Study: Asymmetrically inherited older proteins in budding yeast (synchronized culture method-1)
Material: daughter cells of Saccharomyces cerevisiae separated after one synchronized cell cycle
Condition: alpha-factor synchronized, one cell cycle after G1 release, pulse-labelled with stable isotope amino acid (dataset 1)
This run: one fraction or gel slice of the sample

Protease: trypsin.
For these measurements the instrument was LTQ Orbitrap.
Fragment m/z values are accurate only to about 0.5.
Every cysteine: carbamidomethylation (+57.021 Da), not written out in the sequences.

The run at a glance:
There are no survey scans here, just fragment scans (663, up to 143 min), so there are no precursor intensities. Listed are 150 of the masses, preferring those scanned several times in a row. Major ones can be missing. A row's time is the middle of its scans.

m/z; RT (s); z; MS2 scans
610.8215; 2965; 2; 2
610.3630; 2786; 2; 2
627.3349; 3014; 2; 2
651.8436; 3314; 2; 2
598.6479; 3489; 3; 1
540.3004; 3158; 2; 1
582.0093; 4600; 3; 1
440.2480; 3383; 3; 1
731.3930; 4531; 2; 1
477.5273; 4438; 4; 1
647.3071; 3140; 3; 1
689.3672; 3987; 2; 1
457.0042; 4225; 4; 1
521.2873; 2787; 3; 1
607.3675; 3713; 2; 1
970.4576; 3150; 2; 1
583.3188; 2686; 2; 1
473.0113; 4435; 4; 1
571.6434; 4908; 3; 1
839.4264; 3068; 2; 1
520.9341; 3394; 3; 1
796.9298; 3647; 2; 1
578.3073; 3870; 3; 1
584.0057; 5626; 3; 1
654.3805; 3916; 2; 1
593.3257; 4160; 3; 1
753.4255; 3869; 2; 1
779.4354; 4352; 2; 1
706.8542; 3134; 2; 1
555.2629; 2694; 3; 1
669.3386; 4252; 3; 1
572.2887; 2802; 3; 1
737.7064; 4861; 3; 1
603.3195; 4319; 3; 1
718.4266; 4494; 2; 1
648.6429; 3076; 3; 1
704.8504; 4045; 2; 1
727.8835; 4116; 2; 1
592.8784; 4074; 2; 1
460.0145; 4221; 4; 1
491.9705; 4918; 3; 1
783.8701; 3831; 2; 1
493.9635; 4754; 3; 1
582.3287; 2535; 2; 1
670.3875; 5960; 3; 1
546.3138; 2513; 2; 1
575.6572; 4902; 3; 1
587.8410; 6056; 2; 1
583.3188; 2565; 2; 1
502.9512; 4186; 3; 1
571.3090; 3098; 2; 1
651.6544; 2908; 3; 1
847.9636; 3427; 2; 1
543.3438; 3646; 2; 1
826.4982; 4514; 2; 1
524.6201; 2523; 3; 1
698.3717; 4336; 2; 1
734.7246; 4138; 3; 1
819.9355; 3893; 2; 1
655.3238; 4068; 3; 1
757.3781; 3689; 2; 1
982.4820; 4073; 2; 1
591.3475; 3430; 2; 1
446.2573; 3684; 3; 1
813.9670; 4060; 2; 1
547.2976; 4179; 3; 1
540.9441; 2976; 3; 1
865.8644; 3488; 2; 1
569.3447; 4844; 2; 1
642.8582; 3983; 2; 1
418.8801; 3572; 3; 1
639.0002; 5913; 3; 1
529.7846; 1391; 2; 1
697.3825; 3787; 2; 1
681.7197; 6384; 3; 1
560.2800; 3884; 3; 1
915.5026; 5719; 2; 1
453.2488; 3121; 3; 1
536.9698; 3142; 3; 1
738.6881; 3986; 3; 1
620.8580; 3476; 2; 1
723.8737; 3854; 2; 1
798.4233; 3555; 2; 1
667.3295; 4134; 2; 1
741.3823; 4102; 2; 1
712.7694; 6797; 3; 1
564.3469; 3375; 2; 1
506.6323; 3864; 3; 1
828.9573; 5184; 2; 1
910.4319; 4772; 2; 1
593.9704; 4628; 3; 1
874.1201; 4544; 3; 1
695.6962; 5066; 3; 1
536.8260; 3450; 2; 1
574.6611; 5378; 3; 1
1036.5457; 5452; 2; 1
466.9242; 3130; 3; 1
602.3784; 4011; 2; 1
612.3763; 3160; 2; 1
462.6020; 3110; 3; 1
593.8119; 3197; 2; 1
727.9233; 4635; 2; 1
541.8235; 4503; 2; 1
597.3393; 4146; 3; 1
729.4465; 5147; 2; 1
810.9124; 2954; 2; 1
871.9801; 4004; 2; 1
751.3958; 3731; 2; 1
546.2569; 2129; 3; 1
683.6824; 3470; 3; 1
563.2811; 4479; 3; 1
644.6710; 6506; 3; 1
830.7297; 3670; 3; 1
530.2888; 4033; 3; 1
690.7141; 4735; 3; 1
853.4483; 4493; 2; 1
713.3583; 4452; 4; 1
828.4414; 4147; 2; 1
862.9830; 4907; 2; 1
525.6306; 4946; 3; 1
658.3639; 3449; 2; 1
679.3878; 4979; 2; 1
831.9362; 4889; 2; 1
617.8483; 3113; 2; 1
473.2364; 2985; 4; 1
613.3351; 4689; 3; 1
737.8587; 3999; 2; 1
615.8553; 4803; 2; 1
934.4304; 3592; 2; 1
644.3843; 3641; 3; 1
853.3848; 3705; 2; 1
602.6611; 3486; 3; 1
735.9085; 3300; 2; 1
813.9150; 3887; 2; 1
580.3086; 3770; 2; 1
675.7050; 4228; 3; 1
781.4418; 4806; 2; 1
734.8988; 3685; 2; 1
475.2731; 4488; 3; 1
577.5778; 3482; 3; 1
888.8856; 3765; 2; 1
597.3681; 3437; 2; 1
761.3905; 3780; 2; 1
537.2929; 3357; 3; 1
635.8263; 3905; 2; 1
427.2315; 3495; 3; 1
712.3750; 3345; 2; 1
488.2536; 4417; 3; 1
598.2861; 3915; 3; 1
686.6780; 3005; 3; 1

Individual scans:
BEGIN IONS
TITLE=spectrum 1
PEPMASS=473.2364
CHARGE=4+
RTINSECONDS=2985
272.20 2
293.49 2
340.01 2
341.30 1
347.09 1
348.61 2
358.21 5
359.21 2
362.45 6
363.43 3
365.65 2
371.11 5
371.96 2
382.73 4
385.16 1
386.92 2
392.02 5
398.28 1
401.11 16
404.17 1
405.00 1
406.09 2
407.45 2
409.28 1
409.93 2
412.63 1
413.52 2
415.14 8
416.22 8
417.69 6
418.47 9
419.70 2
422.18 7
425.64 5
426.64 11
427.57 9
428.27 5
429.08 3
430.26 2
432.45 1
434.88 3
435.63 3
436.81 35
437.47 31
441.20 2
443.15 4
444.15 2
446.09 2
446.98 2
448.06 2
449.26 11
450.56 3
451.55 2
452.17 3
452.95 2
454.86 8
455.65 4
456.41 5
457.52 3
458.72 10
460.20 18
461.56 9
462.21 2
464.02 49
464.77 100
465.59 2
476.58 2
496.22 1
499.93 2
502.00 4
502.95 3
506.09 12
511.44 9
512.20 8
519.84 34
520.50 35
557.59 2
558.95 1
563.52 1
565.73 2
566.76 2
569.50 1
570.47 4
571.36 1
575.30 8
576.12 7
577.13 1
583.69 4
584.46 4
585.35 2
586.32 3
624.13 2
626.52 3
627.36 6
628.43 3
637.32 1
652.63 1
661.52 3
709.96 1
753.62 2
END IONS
Putative peptide: YGHPDGPQSTSHGIALPR
Certainty: confident
Source protein: Protein translocation protein SEC63 (SEC63, P14906)
What each peak is:
b3	358.21
b3 isotope	359.21
b8^2	426.64
y4	456.41
y10^2	519.84
y6	626.52
b6	627.36
b6 isotope	628.43

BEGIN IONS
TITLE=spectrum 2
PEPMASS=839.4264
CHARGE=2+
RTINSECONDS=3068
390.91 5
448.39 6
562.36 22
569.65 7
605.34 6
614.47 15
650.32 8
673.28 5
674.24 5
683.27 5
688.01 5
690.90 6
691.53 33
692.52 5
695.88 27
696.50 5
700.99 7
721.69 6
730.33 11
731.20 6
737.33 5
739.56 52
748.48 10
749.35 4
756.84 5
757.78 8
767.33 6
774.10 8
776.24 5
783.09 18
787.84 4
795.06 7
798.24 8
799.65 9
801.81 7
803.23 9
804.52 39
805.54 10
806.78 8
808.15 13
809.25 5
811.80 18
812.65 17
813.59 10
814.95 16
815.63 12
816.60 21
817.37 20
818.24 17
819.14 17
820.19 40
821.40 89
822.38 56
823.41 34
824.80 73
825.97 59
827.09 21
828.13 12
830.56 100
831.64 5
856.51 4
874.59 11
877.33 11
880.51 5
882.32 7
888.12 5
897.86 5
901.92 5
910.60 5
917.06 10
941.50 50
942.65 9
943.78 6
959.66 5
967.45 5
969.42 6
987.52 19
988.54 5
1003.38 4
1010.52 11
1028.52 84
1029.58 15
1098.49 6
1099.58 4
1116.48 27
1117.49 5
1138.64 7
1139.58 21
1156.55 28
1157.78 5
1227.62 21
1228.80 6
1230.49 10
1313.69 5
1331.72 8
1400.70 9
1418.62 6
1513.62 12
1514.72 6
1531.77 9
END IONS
Putative peptide: LSSYAQSHLENTSIK
Certainty: confident
Source protein: Rotenone-insensitive NADH-ubiquinone oxidoreductase, mitochondrial (NDI1, P32340)
What each peak is:
y4	448.39
y5	562.36
y11^2	614.47
b6	650.32
y6-H2O	673.28
y6	691.53
y6 isotope	692.52
y12^2	695.88
b7	737.33
y13^2	739.56
y14^2	783.09
y7	804.52
y7 isotope	805.54
precursor-H2O^2	830.56
b8-H2O	856.51
y8	941.50
y8 isotope	942.65
b9-H2O	969.42
b9	987.52
b9 isotope	988.54
y9-H2O	1010.52
y9	1028.52
y9 isotope	1029.58
b10-H2O	1098.49
b10	1116.48
b10 isotope	1117.49
y10-H2O	1138.64
y10-NH3	1139.58
y10	1156.55
y11	1227.62
y11 isotope	1228.80
b11	1230.49
b12-H2O	1313.69
b12	1331.72
b13-H2O	1400.70
b13	1418.62
b14	1531.77

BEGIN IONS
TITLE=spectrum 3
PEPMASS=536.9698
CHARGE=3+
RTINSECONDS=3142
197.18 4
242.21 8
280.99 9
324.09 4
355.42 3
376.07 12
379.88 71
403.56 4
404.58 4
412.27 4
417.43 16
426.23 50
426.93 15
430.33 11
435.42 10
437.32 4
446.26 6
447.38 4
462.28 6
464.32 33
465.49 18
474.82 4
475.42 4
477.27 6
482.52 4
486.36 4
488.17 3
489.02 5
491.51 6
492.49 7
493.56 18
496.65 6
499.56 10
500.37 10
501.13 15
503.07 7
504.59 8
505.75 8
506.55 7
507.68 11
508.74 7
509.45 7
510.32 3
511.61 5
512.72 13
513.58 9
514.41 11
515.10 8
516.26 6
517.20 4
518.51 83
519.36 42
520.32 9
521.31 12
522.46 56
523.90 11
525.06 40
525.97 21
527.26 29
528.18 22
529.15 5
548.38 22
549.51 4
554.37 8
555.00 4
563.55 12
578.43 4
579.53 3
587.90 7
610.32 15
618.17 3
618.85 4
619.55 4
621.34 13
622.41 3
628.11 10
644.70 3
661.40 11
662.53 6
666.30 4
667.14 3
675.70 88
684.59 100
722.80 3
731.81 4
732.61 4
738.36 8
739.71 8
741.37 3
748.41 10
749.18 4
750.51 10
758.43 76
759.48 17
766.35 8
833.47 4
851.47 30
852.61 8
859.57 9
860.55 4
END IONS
Putative peptide: LKIEHETPLLNSSK
Certainty: confident
Source protein: Actin patches distal protein 1 (APD1, P38281)
What each peak is:
b2	242.21
y10^3 or b6^2	376.07
y7^2	379.88
b7^2	426.23
y8^2 or b11^3	430.33
y13^3	499.56
b9-H2O^2	522.46
y5	548.38
y5 isotope	549.51
y10^2	563.55
b5	621.34
b5 isotope	622.41
y11^2	628.11
y6	661.40
y12^2	684.59
y13^2	748.41
b6	750.51
y7	758.43
y7 isotope	759.48
b7	851.47
b7 isotope	852.61
y8	859.57
y8 isotope	860.55

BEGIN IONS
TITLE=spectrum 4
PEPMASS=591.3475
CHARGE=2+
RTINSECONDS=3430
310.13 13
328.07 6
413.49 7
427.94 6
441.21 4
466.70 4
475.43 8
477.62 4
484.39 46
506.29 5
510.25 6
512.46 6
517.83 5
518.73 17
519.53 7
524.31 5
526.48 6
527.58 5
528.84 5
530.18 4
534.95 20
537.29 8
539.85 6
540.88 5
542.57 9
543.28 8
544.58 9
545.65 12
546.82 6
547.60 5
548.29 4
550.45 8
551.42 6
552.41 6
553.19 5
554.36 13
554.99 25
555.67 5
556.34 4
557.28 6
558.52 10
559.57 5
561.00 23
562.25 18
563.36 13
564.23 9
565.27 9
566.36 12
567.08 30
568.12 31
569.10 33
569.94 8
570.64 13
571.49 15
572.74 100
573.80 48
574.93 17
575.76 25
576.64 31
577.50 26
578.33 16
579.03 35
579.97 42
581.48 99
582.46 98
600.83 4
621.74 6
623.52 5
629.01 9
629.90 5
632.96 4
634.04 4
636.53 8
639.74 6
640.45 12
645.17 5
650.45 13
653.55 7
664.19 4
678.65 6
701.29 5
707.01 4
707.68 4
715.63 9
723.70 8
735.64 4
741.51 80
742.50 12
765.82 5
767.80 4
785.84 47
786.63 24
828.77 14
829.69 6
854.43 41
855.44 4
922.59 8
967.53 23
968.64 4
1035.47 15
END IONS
Putative peptide: LTLITQDHIK
Certainty: confident
Source protein: Uncharacterized membrane protein YNL320W (YNL320W, P42840)
What each peak is:
b3-H2O	310.13
b4	441.21
y8^2	484.39
y4	512.46
b5-H2O	524.31
y9^2	534.95
b5	542.57
y5	640.45
y6	741.51
y6 isotope	742.50
y7	854.43
y7 isotope	855.44
b8	922.59
y8	967.53
y8 isotope	968.64
b9	1035.47

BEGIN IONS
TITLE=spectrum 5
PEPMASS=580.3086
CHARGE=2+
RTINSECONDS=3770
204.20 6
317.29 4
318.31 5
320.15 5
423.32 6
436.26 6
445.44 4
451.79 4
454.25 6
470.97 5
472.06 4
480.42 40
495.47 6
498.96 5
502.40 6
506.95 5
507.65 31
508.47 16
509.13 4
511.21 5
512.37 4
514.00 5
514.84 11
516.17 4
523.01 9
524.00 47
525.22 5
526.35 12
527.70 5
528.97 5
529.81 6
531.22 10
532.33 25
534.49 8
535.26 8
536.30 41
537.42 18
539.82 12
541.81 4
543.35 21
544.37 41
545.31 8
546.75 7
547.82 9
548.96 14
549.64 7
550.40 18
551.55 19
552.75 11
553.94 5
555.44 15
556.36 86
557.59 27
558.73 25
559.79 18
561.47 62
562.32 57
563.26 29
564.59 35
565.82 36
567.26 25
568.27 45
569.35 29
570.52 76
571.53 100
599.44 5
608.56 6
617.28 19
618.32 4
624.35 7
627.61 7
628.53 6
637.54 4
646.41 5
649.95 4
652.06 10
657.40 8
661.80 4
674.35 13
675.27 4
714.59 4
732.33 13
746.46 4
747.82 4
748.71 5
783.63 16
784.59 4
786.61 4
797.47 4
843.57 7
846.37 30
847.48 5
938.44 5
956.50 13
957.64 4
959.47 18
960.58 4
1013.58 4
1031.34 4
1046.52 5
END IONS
Putative peptide: LSINDYHLGK
Certainty: confident
Source protein: Vacuolar protein sorting-associated protein 41 (VPS41, P38959)
What each peak is:
y2	204.20
y3	317.29
y4-H2O	436.26
y4	454.25
y8^2	480.42
y9^2	524.00
b5-NH3	526.35
b5	543.35
precursor-H2O^2	571.53
y5	617.28
y5 isotope	618.32
y6	732.33
y7	846.37
y7 isotope	847.48
b8-H2O	938.44
b8	956.50
b8 isotope	957.64
y8	959.47
y8 isotope	960.58
b9	1013.58
y9	1046.52

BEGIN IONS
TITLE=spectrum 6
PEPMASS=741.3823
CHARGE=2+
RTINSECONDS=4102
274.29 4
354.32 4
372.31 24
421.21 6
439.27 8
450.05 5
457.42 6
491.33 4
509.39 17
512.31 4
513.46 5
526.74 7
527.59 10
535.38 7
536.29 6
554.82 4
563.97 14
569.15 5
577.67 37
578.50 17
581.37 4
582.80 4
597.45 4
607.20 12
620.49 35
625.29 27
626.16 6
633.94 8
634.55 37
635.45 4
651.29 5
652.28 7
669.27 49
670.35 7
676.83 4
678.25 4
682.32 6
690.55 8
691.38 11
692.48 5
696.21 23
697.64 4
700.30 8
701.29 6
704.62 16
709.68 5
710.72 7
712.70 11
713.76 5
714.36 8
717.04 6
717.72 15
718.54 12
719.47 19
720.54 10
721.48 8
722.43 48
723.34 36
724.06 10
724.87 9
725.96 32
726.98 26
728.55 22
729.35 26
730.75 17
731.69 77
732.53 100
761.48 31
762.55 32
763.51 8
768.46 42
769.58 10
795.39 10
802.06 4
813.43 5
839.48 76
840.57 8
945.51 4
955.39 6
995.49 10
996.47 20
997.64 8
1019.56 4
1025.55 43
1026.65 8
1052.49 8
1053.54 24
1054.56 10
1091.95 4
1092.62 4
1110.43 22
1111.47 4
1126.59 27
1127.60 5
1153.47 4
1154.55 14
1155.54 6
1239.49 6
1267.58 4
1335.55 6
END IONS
Putative peptide: EILTWAVCHPGAK
Certainty: confident
Source protein: Phosphatidylglycerol phospholipase C (PGC1, Q08959)
What each peak is:
y4-H2O	354.32
y4	372.31
b4-H2O	439.27
b4	457.42
y5-H2O	491.33
y5	509.39
y10^2	563.97
y11^2	620.49
b5-H2O	625.29
b5-H2O isotope	626.16
y6-NH3	652.28
y6	669.27
y6 isotope	670.35
b6	714.36
precursor-H2O^2	732.53
y7	768.46
y7 isotope	769.58
b7-H2O	795.39
b7	813.43
y8	839.48
y8 isotope	840.57
a8	945.51
y9	1025.55
y9 isotope	1026.65
b9-H2O	1092.62
y10	1126.59
y10 isotope	1127.60

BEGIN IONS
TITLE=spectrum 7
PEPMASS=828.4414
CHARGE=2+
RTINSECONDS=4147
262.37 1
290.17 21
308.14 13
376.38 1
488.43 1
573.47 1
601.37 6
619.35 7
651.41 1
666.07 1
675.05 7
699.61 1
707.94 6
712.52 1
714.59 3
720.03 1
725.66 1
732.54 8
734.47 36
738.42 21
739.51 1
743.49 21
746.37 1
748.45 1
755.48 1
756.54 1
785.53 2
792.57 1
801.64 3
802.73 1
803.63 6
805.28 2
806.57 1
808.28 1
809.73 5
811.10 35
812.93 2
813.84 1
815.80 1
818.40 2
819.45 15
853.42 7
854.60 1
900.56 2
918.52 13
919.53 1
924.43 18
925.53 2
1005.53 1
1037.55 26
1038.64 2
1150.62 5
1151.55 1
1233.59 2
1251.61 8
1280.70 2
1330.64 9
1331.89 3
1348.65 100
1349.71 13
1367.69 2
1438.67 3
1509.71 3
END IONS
Putative peptide: GIHPTIIADSFQSAAK
Certainty: confident
Source protein: T-complex protein 1 subunit delta (CCT4, P39078)
What each peak is:
b3-H2O	290.17
b3	308.14
b6-H2O	601.37
b6	619.35
y13^2	675.05
b7-H2O	714.59
b7	732.54
y14-H2O^2	734.47
y7	738.42
y7 isotope	739.51
y14^2	743.49
b8	803.63
precursor-H2O^2	819.45
y8	853.42
y8 isotope	854.60
b9	918.52
b9 isotope	919.53
y9	924.43
y9 isotope	925.53
b10	1005.53
y10	1037.55
y10 isotope	1038.64
y11	1150.62
y11 isotope	1151.55
y12-H2O	1233.59
y12	1251.61
b12	1280.70
y13-H2O	1330.64
y13	1348.65
b13	1367.69
b14	1438.67
b15	1509.71

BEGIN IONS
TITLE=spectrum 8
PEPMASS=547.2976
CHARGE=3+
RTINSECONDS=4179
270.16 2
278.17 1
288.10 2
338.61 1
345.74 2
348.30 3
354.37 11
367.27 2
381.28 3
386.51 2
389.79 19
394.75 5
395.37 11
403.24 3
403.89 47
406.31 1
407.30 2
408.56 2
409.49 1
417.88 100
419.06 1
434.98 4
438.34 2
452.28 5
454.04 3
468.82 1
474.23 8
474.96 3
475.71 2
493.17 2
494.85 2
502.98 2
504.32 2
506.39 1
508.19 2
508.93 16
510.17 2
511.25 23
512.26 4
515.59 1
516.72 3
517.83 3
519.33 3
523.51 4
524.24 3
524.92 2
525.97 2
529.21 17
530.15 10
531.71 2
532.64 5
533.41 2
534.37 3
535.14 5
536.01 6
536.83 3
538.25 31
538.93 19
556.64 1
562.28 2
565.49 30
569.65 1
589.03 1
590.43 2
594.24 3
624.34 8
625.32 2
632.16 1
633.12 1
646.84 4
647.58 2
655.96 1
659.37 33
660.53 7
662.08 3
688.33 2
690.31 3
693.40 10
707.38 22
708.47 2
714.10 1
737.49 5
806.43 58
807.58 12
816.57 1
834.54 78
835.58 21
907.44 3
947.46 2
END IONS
Putative peptide: VNHDQVLPILYNSK
Certainty: confident
Source protein: Actin cytoskeleton-regulatory complex protein END3 (END3, P39013)
What each peak is:
y3	348.30
b7^2	403.89
y7^2	417.88
b8^2	452.28
y8^2	474.23
b9^2	508.93
y4	511.25
y4 isotope	512.26
b10^2	565.49
b5	594.24
y5	624.34
y5 isotope	625.32
b11^2	646.84
b6	693.40
y6	737.49
b7	806.43
b7 isotope	807.58
y7	834.54
y7 isotope	835.58

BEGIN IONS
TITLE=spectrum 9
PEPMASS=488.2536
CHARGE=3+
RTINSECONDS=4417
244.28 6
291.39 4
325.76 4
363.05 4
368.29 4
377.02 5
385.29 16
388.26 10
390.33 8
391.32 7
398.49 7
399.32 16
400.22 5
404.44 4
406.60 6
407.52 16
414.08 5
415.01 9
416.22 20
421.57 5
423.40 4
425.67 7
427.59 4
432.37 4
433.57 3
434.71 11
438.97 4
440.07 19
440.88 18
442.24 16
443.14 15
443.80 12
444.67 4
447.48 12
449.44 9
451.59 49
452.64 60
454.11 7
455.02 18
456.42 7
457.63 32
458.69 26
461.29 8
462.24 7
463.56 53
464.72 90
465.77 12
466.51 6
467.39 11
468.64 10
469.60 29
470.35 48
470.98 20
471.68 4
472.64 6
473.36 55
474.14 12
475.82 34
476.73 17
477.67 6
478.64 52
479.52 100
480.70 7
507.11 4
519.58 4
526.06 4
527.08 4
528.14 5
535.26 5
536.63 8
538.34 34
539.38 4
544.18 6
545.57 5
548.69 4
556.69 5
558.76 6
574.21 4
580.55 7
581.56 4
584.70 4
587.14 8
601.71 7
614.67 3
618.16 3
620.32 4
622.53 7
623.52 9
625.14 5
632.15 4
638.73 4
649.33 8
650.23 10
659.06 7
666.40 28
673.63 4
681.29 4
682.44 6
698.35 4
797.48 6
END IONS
Putative peptide: VIHGQDFQFFPK
Certainty: confident
Source protein: ISWI chromatin-remodeling complex ATPase ISW2 (ISW2, Q08773)
What each peak is:
y2	244.28
b7^2	399.32
y6^2	407.52
b8^2	463.56
y7^2	464.72
b5	535.26
y4	538.34
y4 isotope	539.38
y5	666.40
b7	797.48

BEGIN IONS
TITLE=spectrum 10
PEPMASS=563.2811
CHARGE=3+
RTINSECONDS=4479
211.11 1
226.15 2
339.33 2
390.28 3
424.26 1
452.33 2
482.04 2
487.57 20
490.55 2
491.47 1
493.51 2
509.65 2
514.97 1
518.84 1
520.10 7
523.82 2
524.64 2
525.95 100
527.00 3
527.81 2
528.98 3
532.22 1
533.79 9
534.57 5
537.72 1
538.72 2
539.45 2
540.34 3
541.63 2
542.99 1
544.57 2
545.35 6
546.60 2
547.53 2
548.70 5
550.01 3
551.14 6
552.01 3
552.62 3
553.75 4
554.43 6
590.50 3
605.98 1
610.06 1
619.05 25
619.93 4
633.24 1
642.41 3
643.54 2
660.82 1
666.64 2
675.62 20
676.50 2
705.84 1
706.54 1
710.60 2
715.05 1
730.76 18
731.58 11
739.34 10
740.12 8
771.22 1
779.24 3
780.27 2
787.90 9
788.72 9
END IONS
Putative peptide: LPQLGLSAEHGCFMK
Certainty: confident
Source protein: Trehalose-phosphatase (TPS2, P31688)
What each peak is:
b3	339.33
b4	452.33
y13-H2O^3 or y13-NH3^3	487.57
b10^2	523.82
y14^3	525.95
y9^2	533.79
y10^2	590.50
y11^2	619.05
y5	642.41
y12^2	675.62
y13-H2O^2 or y13-NH3^2	730.76
y13^2	739.34
y6	779.24
y14^2	787.90

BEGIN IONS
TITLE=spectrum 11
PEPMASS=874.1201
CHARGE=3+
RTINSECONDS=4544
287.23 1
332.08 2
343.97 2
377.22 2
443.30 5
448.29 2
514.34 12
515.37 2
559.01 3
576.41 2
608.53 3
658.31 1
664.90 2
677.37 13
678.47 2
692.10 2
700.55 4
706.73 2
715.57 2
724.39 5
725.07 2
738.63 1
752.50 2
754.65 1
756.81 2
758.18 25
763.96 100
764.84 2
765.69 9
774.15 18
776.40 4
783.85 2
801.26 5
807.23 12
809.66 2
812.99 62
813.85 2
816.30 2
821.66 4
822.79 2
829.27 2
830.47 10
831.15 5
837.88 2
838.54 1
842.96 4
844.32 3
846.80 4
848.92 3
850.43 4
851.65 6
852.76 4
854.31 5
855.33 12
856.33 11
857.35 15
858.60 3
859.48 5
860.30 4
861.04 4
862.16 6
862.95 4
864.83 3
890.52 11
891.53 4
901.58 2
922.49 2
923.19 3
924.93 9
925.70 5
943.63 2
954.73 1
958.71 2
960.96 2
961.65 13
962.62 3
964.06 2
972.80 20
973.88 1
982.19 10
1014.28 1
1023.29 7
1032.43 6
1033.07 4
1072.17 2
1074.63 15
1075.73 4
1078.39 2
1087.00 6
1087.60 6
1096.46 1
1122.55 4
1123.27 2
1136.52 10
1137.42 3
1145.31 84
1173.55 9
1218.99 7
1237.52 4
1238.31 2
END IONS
Putative peptide: ALFPQTNPANHQQVLANVTQATEK
Certainty: confident
Source protein: Delta-1-pyrroline-5-carboxylate dehydrogenase, mitochondrial (PUT2, P07275)
What each peak is:
y4	448.29
y6	677.37
y6 isotope	678.47
b13^2	724.39
y21^3	763.96
b14^2	774.15
y7	776.40
y22^3	812.99
b15^2	830.47
y8	890.52
y8 isotope	891.53
b17^2	923.19
y17^2	924.93
y9	961.65
y9 isotope	962.62
b18^2	972.80
y18^2	982.19
y10	1074.63
y10 isotope	1075.73
y21^2	1145.31

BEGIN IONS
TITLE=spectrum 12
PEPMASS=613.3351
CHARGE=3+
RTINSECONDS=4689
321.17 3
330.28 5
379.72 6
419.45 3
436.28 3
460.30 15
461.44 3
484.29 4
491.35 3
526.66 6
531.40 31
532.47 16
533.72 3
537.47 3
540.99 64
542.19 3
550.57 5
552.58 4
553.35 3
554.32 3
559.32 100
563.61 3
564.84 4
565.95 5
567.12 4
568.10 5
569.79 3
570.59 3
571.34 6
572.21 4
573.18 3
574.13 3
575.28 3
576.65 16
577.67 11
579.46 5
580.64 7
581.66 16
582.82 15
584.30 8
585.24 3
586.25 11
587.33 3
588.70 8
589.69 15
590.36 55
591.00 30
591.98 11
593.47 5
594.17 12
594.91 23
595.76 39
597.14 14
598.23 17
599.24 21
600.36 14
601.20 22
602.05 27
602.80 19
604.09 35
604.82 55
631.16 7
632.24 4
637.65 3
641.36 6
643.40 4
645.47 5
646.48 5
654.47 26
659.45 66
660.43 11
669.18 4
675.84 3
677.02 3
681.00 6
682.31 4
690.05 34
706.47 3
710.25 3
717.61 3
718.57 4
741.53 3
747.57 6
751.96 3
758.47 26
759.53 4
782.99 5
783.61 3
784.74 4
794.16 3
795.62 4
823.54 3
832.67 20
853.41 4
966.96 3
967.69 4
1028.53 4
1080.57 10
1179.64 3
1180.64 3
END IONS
Putative peptide: GSVYHVPLNIVQADAVR
Certainty: confident
Source protein: Myosin-5 (MYO5, Q04439)
What each peak is:
y4	460.30
y4 isotope	461.44
y5	531.40
b10^2	540.99
b11-H2O^2	581.66
b11^2	590.36
y11^2	598.23
b6	643.40
b12^2	654.47
y6	659.45
y6 isotope	660.43
b13^2	690.05
y7	758.47
y7 isotope	759.53
b16^2	832.67
b10	1080.57
b11	1179.64
b11 isotope	1180.64

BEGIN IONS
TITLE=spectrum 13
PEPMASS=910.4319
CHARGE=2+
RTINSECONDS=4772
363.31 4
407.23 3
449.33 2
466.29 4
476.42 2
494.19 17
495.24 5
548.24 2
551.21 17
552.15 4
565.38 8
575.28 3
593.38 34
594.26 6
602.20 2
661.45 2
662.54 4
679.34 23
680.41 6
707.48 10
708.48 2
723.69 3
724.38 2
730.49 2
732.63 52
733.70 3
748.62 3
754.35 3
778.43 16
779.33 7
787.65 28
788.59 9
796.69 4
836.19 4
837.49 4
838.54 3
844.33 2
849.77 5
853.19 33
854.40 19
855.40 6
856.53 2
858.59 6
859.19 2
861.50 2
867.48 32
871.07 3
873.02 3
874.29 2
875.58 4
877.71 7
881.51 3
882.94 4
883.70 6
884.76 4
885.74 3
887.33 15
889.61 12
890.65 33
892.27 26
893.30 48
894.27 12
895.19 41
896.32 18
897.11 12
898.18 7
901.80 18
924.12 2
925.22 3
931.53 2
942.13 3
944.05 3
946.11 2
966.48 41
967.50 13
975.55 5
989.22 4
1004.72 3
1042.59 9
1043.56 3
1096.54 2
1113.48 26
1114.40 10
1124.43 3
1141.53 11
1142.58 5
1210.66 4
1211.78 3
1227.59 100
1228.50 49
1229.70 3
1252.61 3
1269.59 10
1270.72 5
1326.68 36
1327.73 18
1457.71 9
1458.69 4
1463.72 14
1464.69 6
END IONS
Putative peptide: DLQHVNFGMVQGMSTR
Certainty: confident
Source protein: Arginine--tRNA ligase, cytoplasmic (YDR341C, Q05506)
What each peak is:
y3	363.31
a4	466.29
y4 or b4	494.19
y5	551.21
y5 isotope	552.15
a5	565.38
b5-H2O	575.28
b5	593.38
b5 isotope	594.26
y6	679.34
y6 isotope	680.41
b6	707.48
b6 isotope	708.48
y13^2	732.63
y7	778.43
y7 isotope	779.33
b7-NH3	837.49
y15^2	853.19
b7	854.40
b7 isotope	855.40
y9	966.48
y9 isotope	967.50
b9	1042.59
b9 isotope	1043.56
y10-NH3	1096.54
y10	1113.48
y10 isotope	1114.40
b10	1141.53
b10 isotope	1142.58
y11-NH3	1210.66
y11-NH3 isotope	1211.78
y11	1227.59
y11 isotope	1228.50
b11-NH3	1252.61
b11	1269.59
b11 isotope	1270.72
y12	1326.68
y12 isotope	1327.73
b13	1457.71
b13 isotope	1458.69
y13	1463.72
y13 isotope	1464.69

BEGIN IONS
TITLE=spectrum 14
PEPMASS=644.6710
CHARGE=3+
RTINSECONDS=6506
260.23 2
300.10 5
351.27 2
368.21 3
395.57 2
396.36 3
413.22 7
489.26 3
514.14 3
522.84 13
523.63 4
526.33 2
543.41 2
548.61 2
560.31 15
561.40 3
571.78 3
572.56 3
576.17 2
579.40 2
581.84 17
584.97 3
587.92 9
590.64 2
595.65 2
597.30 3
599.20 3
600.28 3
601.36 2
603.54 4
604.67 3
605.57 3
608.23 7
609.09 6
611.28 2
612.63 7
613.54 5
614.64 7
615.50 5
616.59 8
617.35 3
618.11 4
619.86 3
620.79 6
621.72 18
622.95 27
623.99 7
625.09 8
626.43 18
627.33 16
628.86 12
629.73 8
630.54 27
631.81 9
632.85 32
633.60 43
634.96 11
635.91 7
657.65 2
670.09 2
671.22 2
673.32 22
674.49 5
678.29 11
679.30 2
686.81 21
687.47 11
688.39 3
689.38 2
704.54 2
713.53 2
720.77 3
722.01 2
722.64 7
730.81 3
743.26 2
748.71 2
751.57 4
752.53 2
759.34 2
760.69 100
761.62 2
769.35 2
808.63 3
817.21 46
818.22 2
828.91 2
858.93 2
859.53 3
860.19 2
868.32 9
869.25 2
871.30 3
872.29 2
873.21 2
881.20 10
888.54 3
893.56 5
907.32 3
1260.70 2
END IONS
Putative peptide: GNQIFQSLHSFLANDLK
Certainty: confident
Source protein: UPF0674 endoplasmic reticulum membrane protein YNR021W (YNR021W, P53723)
What each peak is:
y2	260.23
b3	300.10
b4	413.22
y4	489.26
y9^2	522.84
y5 or b5	560.31
y10^2	579.40
y15^3	587.92
b11-H2O^2 or b11-NH3^2	621.72
y11^2	622.95
b11^2	630.54
y6	673.32
y6 isotope	674.49
b12^2 or y12^2	686.81
y13^2	760.69
y14^2	817.21
y15^2	881.20
b8	888.54
b16^2	893.56

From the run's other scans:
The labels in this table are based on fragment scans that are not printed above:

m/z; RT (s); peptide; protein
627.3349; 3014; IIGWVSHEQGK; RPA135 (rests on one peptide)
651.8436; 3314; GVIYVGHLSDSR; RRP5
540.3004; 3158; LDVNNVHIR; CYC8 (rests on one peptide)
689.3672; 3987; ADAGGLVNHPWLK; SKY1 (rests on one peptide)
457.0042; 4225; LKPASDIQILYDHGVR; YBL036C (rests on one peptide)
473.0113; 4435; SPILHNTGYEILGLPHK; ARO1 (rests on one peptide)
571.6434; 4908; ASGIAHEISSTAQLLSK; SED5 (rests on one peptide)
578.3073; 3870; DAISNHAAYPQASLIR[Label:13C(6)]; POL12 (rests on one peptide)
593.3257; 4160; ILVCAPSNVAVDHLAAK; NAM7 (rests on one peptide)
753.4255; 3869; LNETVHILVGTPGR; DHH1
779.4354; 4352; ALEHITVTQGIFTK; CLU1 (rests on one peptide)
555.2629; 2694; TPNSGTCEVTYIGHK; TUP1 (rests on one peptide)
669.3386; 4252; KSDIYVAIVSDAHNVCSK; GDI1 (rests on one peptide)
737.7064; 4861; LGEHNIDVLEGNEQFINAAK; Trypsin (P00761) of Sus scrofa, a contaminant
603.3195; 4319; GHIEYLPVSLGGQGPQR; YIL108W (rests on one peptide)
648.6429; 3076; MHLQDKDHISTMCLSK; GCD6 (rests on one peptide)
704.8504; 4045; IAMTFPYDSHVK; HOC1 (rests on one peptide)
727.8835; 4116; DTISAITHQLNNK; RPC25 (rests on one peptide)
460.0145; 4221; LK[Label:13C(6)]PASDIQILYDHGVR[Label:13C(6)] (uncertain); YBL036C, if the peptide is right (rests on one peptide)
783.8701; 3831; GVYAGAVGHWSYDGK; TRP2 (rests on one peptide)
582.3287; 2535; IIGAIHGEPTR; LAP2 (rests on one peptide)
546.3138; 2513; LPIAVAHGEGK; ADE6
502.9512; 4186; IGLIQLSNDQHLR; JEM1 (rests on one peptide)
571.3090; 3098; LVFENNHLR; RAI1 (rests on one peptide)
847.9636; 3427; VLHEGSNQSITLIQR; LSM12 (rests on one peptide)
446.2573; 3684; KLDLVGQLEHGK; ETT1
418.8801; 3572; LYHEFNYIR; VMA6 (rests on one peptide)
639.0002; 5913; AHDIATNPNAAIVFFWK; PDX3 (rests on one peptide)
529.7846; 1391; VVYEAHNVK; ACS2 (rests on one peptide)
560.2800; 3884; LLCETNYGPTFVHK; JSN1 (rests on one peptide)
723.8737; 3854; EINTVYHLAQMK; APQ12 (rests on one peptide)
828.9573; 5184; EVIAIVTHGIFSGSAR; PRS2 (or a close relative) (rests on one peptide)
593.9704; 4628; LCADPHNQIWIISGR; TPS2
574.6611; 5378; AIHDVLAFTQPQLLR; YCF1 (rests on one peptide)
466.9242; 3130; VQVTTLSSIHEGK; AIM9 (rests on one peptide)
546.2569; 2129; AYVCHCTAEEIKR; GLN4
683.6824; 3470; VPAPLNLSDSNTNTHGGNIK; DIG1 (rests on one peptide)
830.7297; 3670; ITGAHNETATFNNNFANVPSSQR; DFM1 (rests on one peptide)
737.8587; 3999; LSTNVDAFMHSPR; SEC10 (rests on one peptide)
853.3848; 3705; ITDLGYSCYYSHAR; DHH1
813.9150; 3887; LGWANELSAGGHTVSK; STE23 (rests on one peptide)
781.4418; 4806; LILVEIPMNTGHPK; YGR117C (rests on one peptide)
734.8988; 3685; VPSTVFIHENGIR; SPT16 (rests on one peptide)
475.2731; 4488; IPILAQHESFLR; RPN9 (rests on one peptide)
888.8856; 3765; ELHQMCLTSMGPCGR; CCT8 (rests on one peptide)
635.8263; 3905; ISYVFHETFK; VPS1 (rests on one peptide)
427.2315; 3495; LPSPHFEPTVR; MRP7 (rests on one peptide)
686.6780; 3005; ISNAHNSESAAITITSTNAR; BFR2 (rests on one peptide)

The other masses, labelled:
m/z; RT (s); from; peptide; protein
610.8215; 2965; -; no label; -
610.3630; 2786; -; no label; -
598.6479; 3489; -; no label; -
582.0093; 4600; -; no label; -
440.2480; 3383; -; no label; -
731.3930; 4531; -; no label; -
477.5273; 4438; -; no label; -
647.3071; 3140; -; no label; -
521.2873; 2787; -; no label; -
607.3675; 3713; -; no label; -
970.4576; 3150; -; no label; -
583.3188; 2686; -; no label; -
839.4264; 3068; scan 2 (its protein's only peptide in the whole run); LSSYAQSHLENTSIK; NDI1 (rests on one peptide)
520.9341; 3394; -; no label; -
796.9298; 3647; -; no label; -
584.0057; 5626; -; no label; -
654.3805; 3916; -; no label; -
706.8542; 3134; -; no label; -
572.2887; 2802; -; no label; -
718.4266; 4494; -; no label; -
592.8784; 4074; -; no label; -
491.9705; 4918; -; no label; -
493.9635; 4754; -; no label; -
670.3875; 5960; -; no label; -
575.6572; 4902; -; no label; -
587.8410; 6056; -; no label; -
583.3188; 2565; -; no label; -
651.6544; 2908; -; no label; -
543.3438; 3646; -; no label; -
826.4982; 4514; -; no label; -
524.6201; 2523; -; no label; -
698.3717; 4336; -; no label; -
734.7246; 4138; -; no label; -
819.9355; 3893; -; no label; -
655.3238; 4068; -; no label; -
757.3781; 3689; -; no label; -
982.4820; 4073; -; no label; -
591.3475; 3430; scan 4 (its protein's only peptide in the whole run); LTLITQDHIK; YNL320W (rests on one peptide)
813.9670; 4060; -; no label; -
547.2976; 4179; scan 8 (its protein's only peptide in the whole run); VNHDQVLPILYNSK; END3 (rests on one peptide)
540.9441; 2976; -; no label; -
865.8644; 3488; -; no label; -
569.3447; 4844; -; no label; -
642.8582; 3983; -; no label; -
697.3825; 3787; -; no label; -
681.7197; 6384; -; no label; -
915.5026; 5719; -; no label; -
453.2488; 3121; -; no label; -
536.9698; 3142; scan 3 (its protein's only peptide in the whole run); LKIEHETPLLNSSK; APD1 (rests on one peptide)
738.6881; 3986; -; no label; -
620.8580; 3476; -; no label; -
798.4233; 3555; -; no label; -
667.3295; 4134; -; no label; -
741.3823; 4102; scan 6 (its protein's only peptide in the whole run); EILTWAVCHPGAK; PGC1 (rests on one peptide)
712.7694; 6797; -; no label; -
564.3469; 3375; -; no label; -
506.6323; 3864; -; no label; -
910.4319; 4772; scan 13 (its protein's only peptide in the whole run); DLQHVNFGMVQGMSTR; YDR341C (rests on one peptide)
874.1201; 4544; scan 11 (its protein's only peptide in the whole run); ALFPQTNPANHQQVLANVTQATEK; PUT2 (rests on one peptide)
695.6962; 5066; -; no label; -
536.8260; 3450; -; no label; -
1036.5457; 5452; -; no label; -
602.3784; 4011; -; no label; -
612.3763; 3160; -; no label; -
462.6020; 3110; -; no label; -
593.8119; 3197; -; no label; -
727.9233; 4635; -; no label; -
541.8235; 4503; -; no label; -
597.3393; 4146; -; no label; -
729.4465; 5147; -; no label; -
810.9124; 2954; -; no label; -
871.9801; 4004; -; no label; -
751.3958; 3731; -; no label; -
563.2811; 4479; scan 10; LPQLGLSAEHGCFMK; TPS2
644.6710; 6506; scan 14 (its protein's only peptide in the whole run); GNQIFQSLHSFLANDLK; YNR021W (rests on one peptide)
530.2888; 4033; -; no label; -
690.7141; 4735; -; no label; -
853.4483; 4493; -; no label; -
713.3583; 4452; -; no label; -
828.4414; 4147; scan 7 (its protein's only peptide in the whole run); GIHPTIIADSFQSAAK; CCT4 (rests on one peptide)
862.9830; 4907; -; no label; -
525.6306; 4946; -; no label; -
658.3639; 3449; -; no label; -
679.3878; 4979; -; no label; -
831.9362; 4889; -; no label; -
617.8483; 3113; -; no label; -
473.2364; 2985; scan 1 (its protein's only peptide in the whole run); YGHPDGPQSTSHGIALPR; SEC63 (rests on one peptide)
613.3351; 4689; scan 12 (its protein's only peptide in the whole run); GSVYHVPLNIVQADAVR; MYO5 (rests on one peptide)
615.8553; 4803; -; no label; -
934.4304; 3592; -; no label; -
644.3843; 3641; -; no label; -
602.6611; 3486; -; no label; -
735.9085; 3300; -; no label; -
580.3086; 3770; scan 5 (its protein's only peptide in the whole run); LSINDYHLGK; VPS41 (rests on one peptide)
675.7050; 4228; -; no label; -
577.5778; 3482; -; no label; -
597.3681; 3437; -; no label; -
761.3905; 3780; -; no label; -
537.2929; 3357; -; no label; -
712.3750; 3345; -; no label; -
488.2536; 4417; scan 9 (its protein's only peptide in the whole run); VIHGQDFQFFPK; ISW2 (rests on one peptide)
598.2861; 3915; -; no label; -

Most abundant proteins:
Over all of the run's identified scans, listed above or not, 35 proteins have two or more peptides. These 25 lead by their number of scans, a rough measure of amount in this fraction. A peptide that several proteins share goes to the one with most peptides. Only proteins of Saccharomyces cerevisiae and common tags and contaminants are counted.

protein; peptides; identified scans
Phosphoribosylformylglycinamidine synthase (ADE6, P38972); 5; 7
Pyruvate kinase 1 (CDC19, P00549); 2; 7
rRNA biogenesis protein RRP5 (RRP5, Q05022); 2; 5
Fatty acid synthase subunit alpha (FAS2, P19097); 3; 4
Trehalose-phosphatase (TPS2, P31688); 2; 4
Enhancer of translation termination 1 (ETT1, Q08421); 2; 4
Enolase 2 (ENO2, P00925) (or a close relative); 2; 4
ATP-dependent RNA helicase DHH1 (DHH1, P39517); 2; 3
Nicotinate-nucleotide pyrophosphorylase [carboxylating] (BNA6, P43619); 2; 3
NADPH dehydrogenase 2 (OYE2, Q03558); 2; 3
2-oxoglutarate dehydrogenase, mitochondrial (KGD1, P20967); 2; 3
Elongation factor 2 (EFT1, P32324); 2; 3
Obg-like ATPase 1 (OLA1, P38219); 2; 3
Protein transport protein SEC31 (SEC31, P38968); 2; 3
Small ribosomal subunit protein eS4B (RPS4B, P0CX36); 2; 3
Mitogen-activated protein kinase SLT2/MPK1 (SLT2, Q00772); 2; 3
26S proteasome regulatory subunit RPN1 (RPN1, P38764); 2; 3
Small ribosomal subunit protein RACK1 (ASC1, P38011); 2; 3
CCA tRNA nucleotidyltransferase, mitochondrial (CCA1, P21269); 2; 2
Large ribosomal subunit protein uL4A (RPL4A, P10664) (or a close relative); 2; 2
Glutamine--tRNA ligase (GLN4, P13188); 2; 2
DNA-directed RNA polymerase II subunit RPB2 (RPB2, P08518); 2; 2
6-phosphogluconolactonase 3 (SOL3, P38858); 2; 2
Fumarate reductase 1 (FRD1, P32614); 2; 2
Ribose-phosphate pyrophosphokinase 1 (PRS1, P32895); 2; 2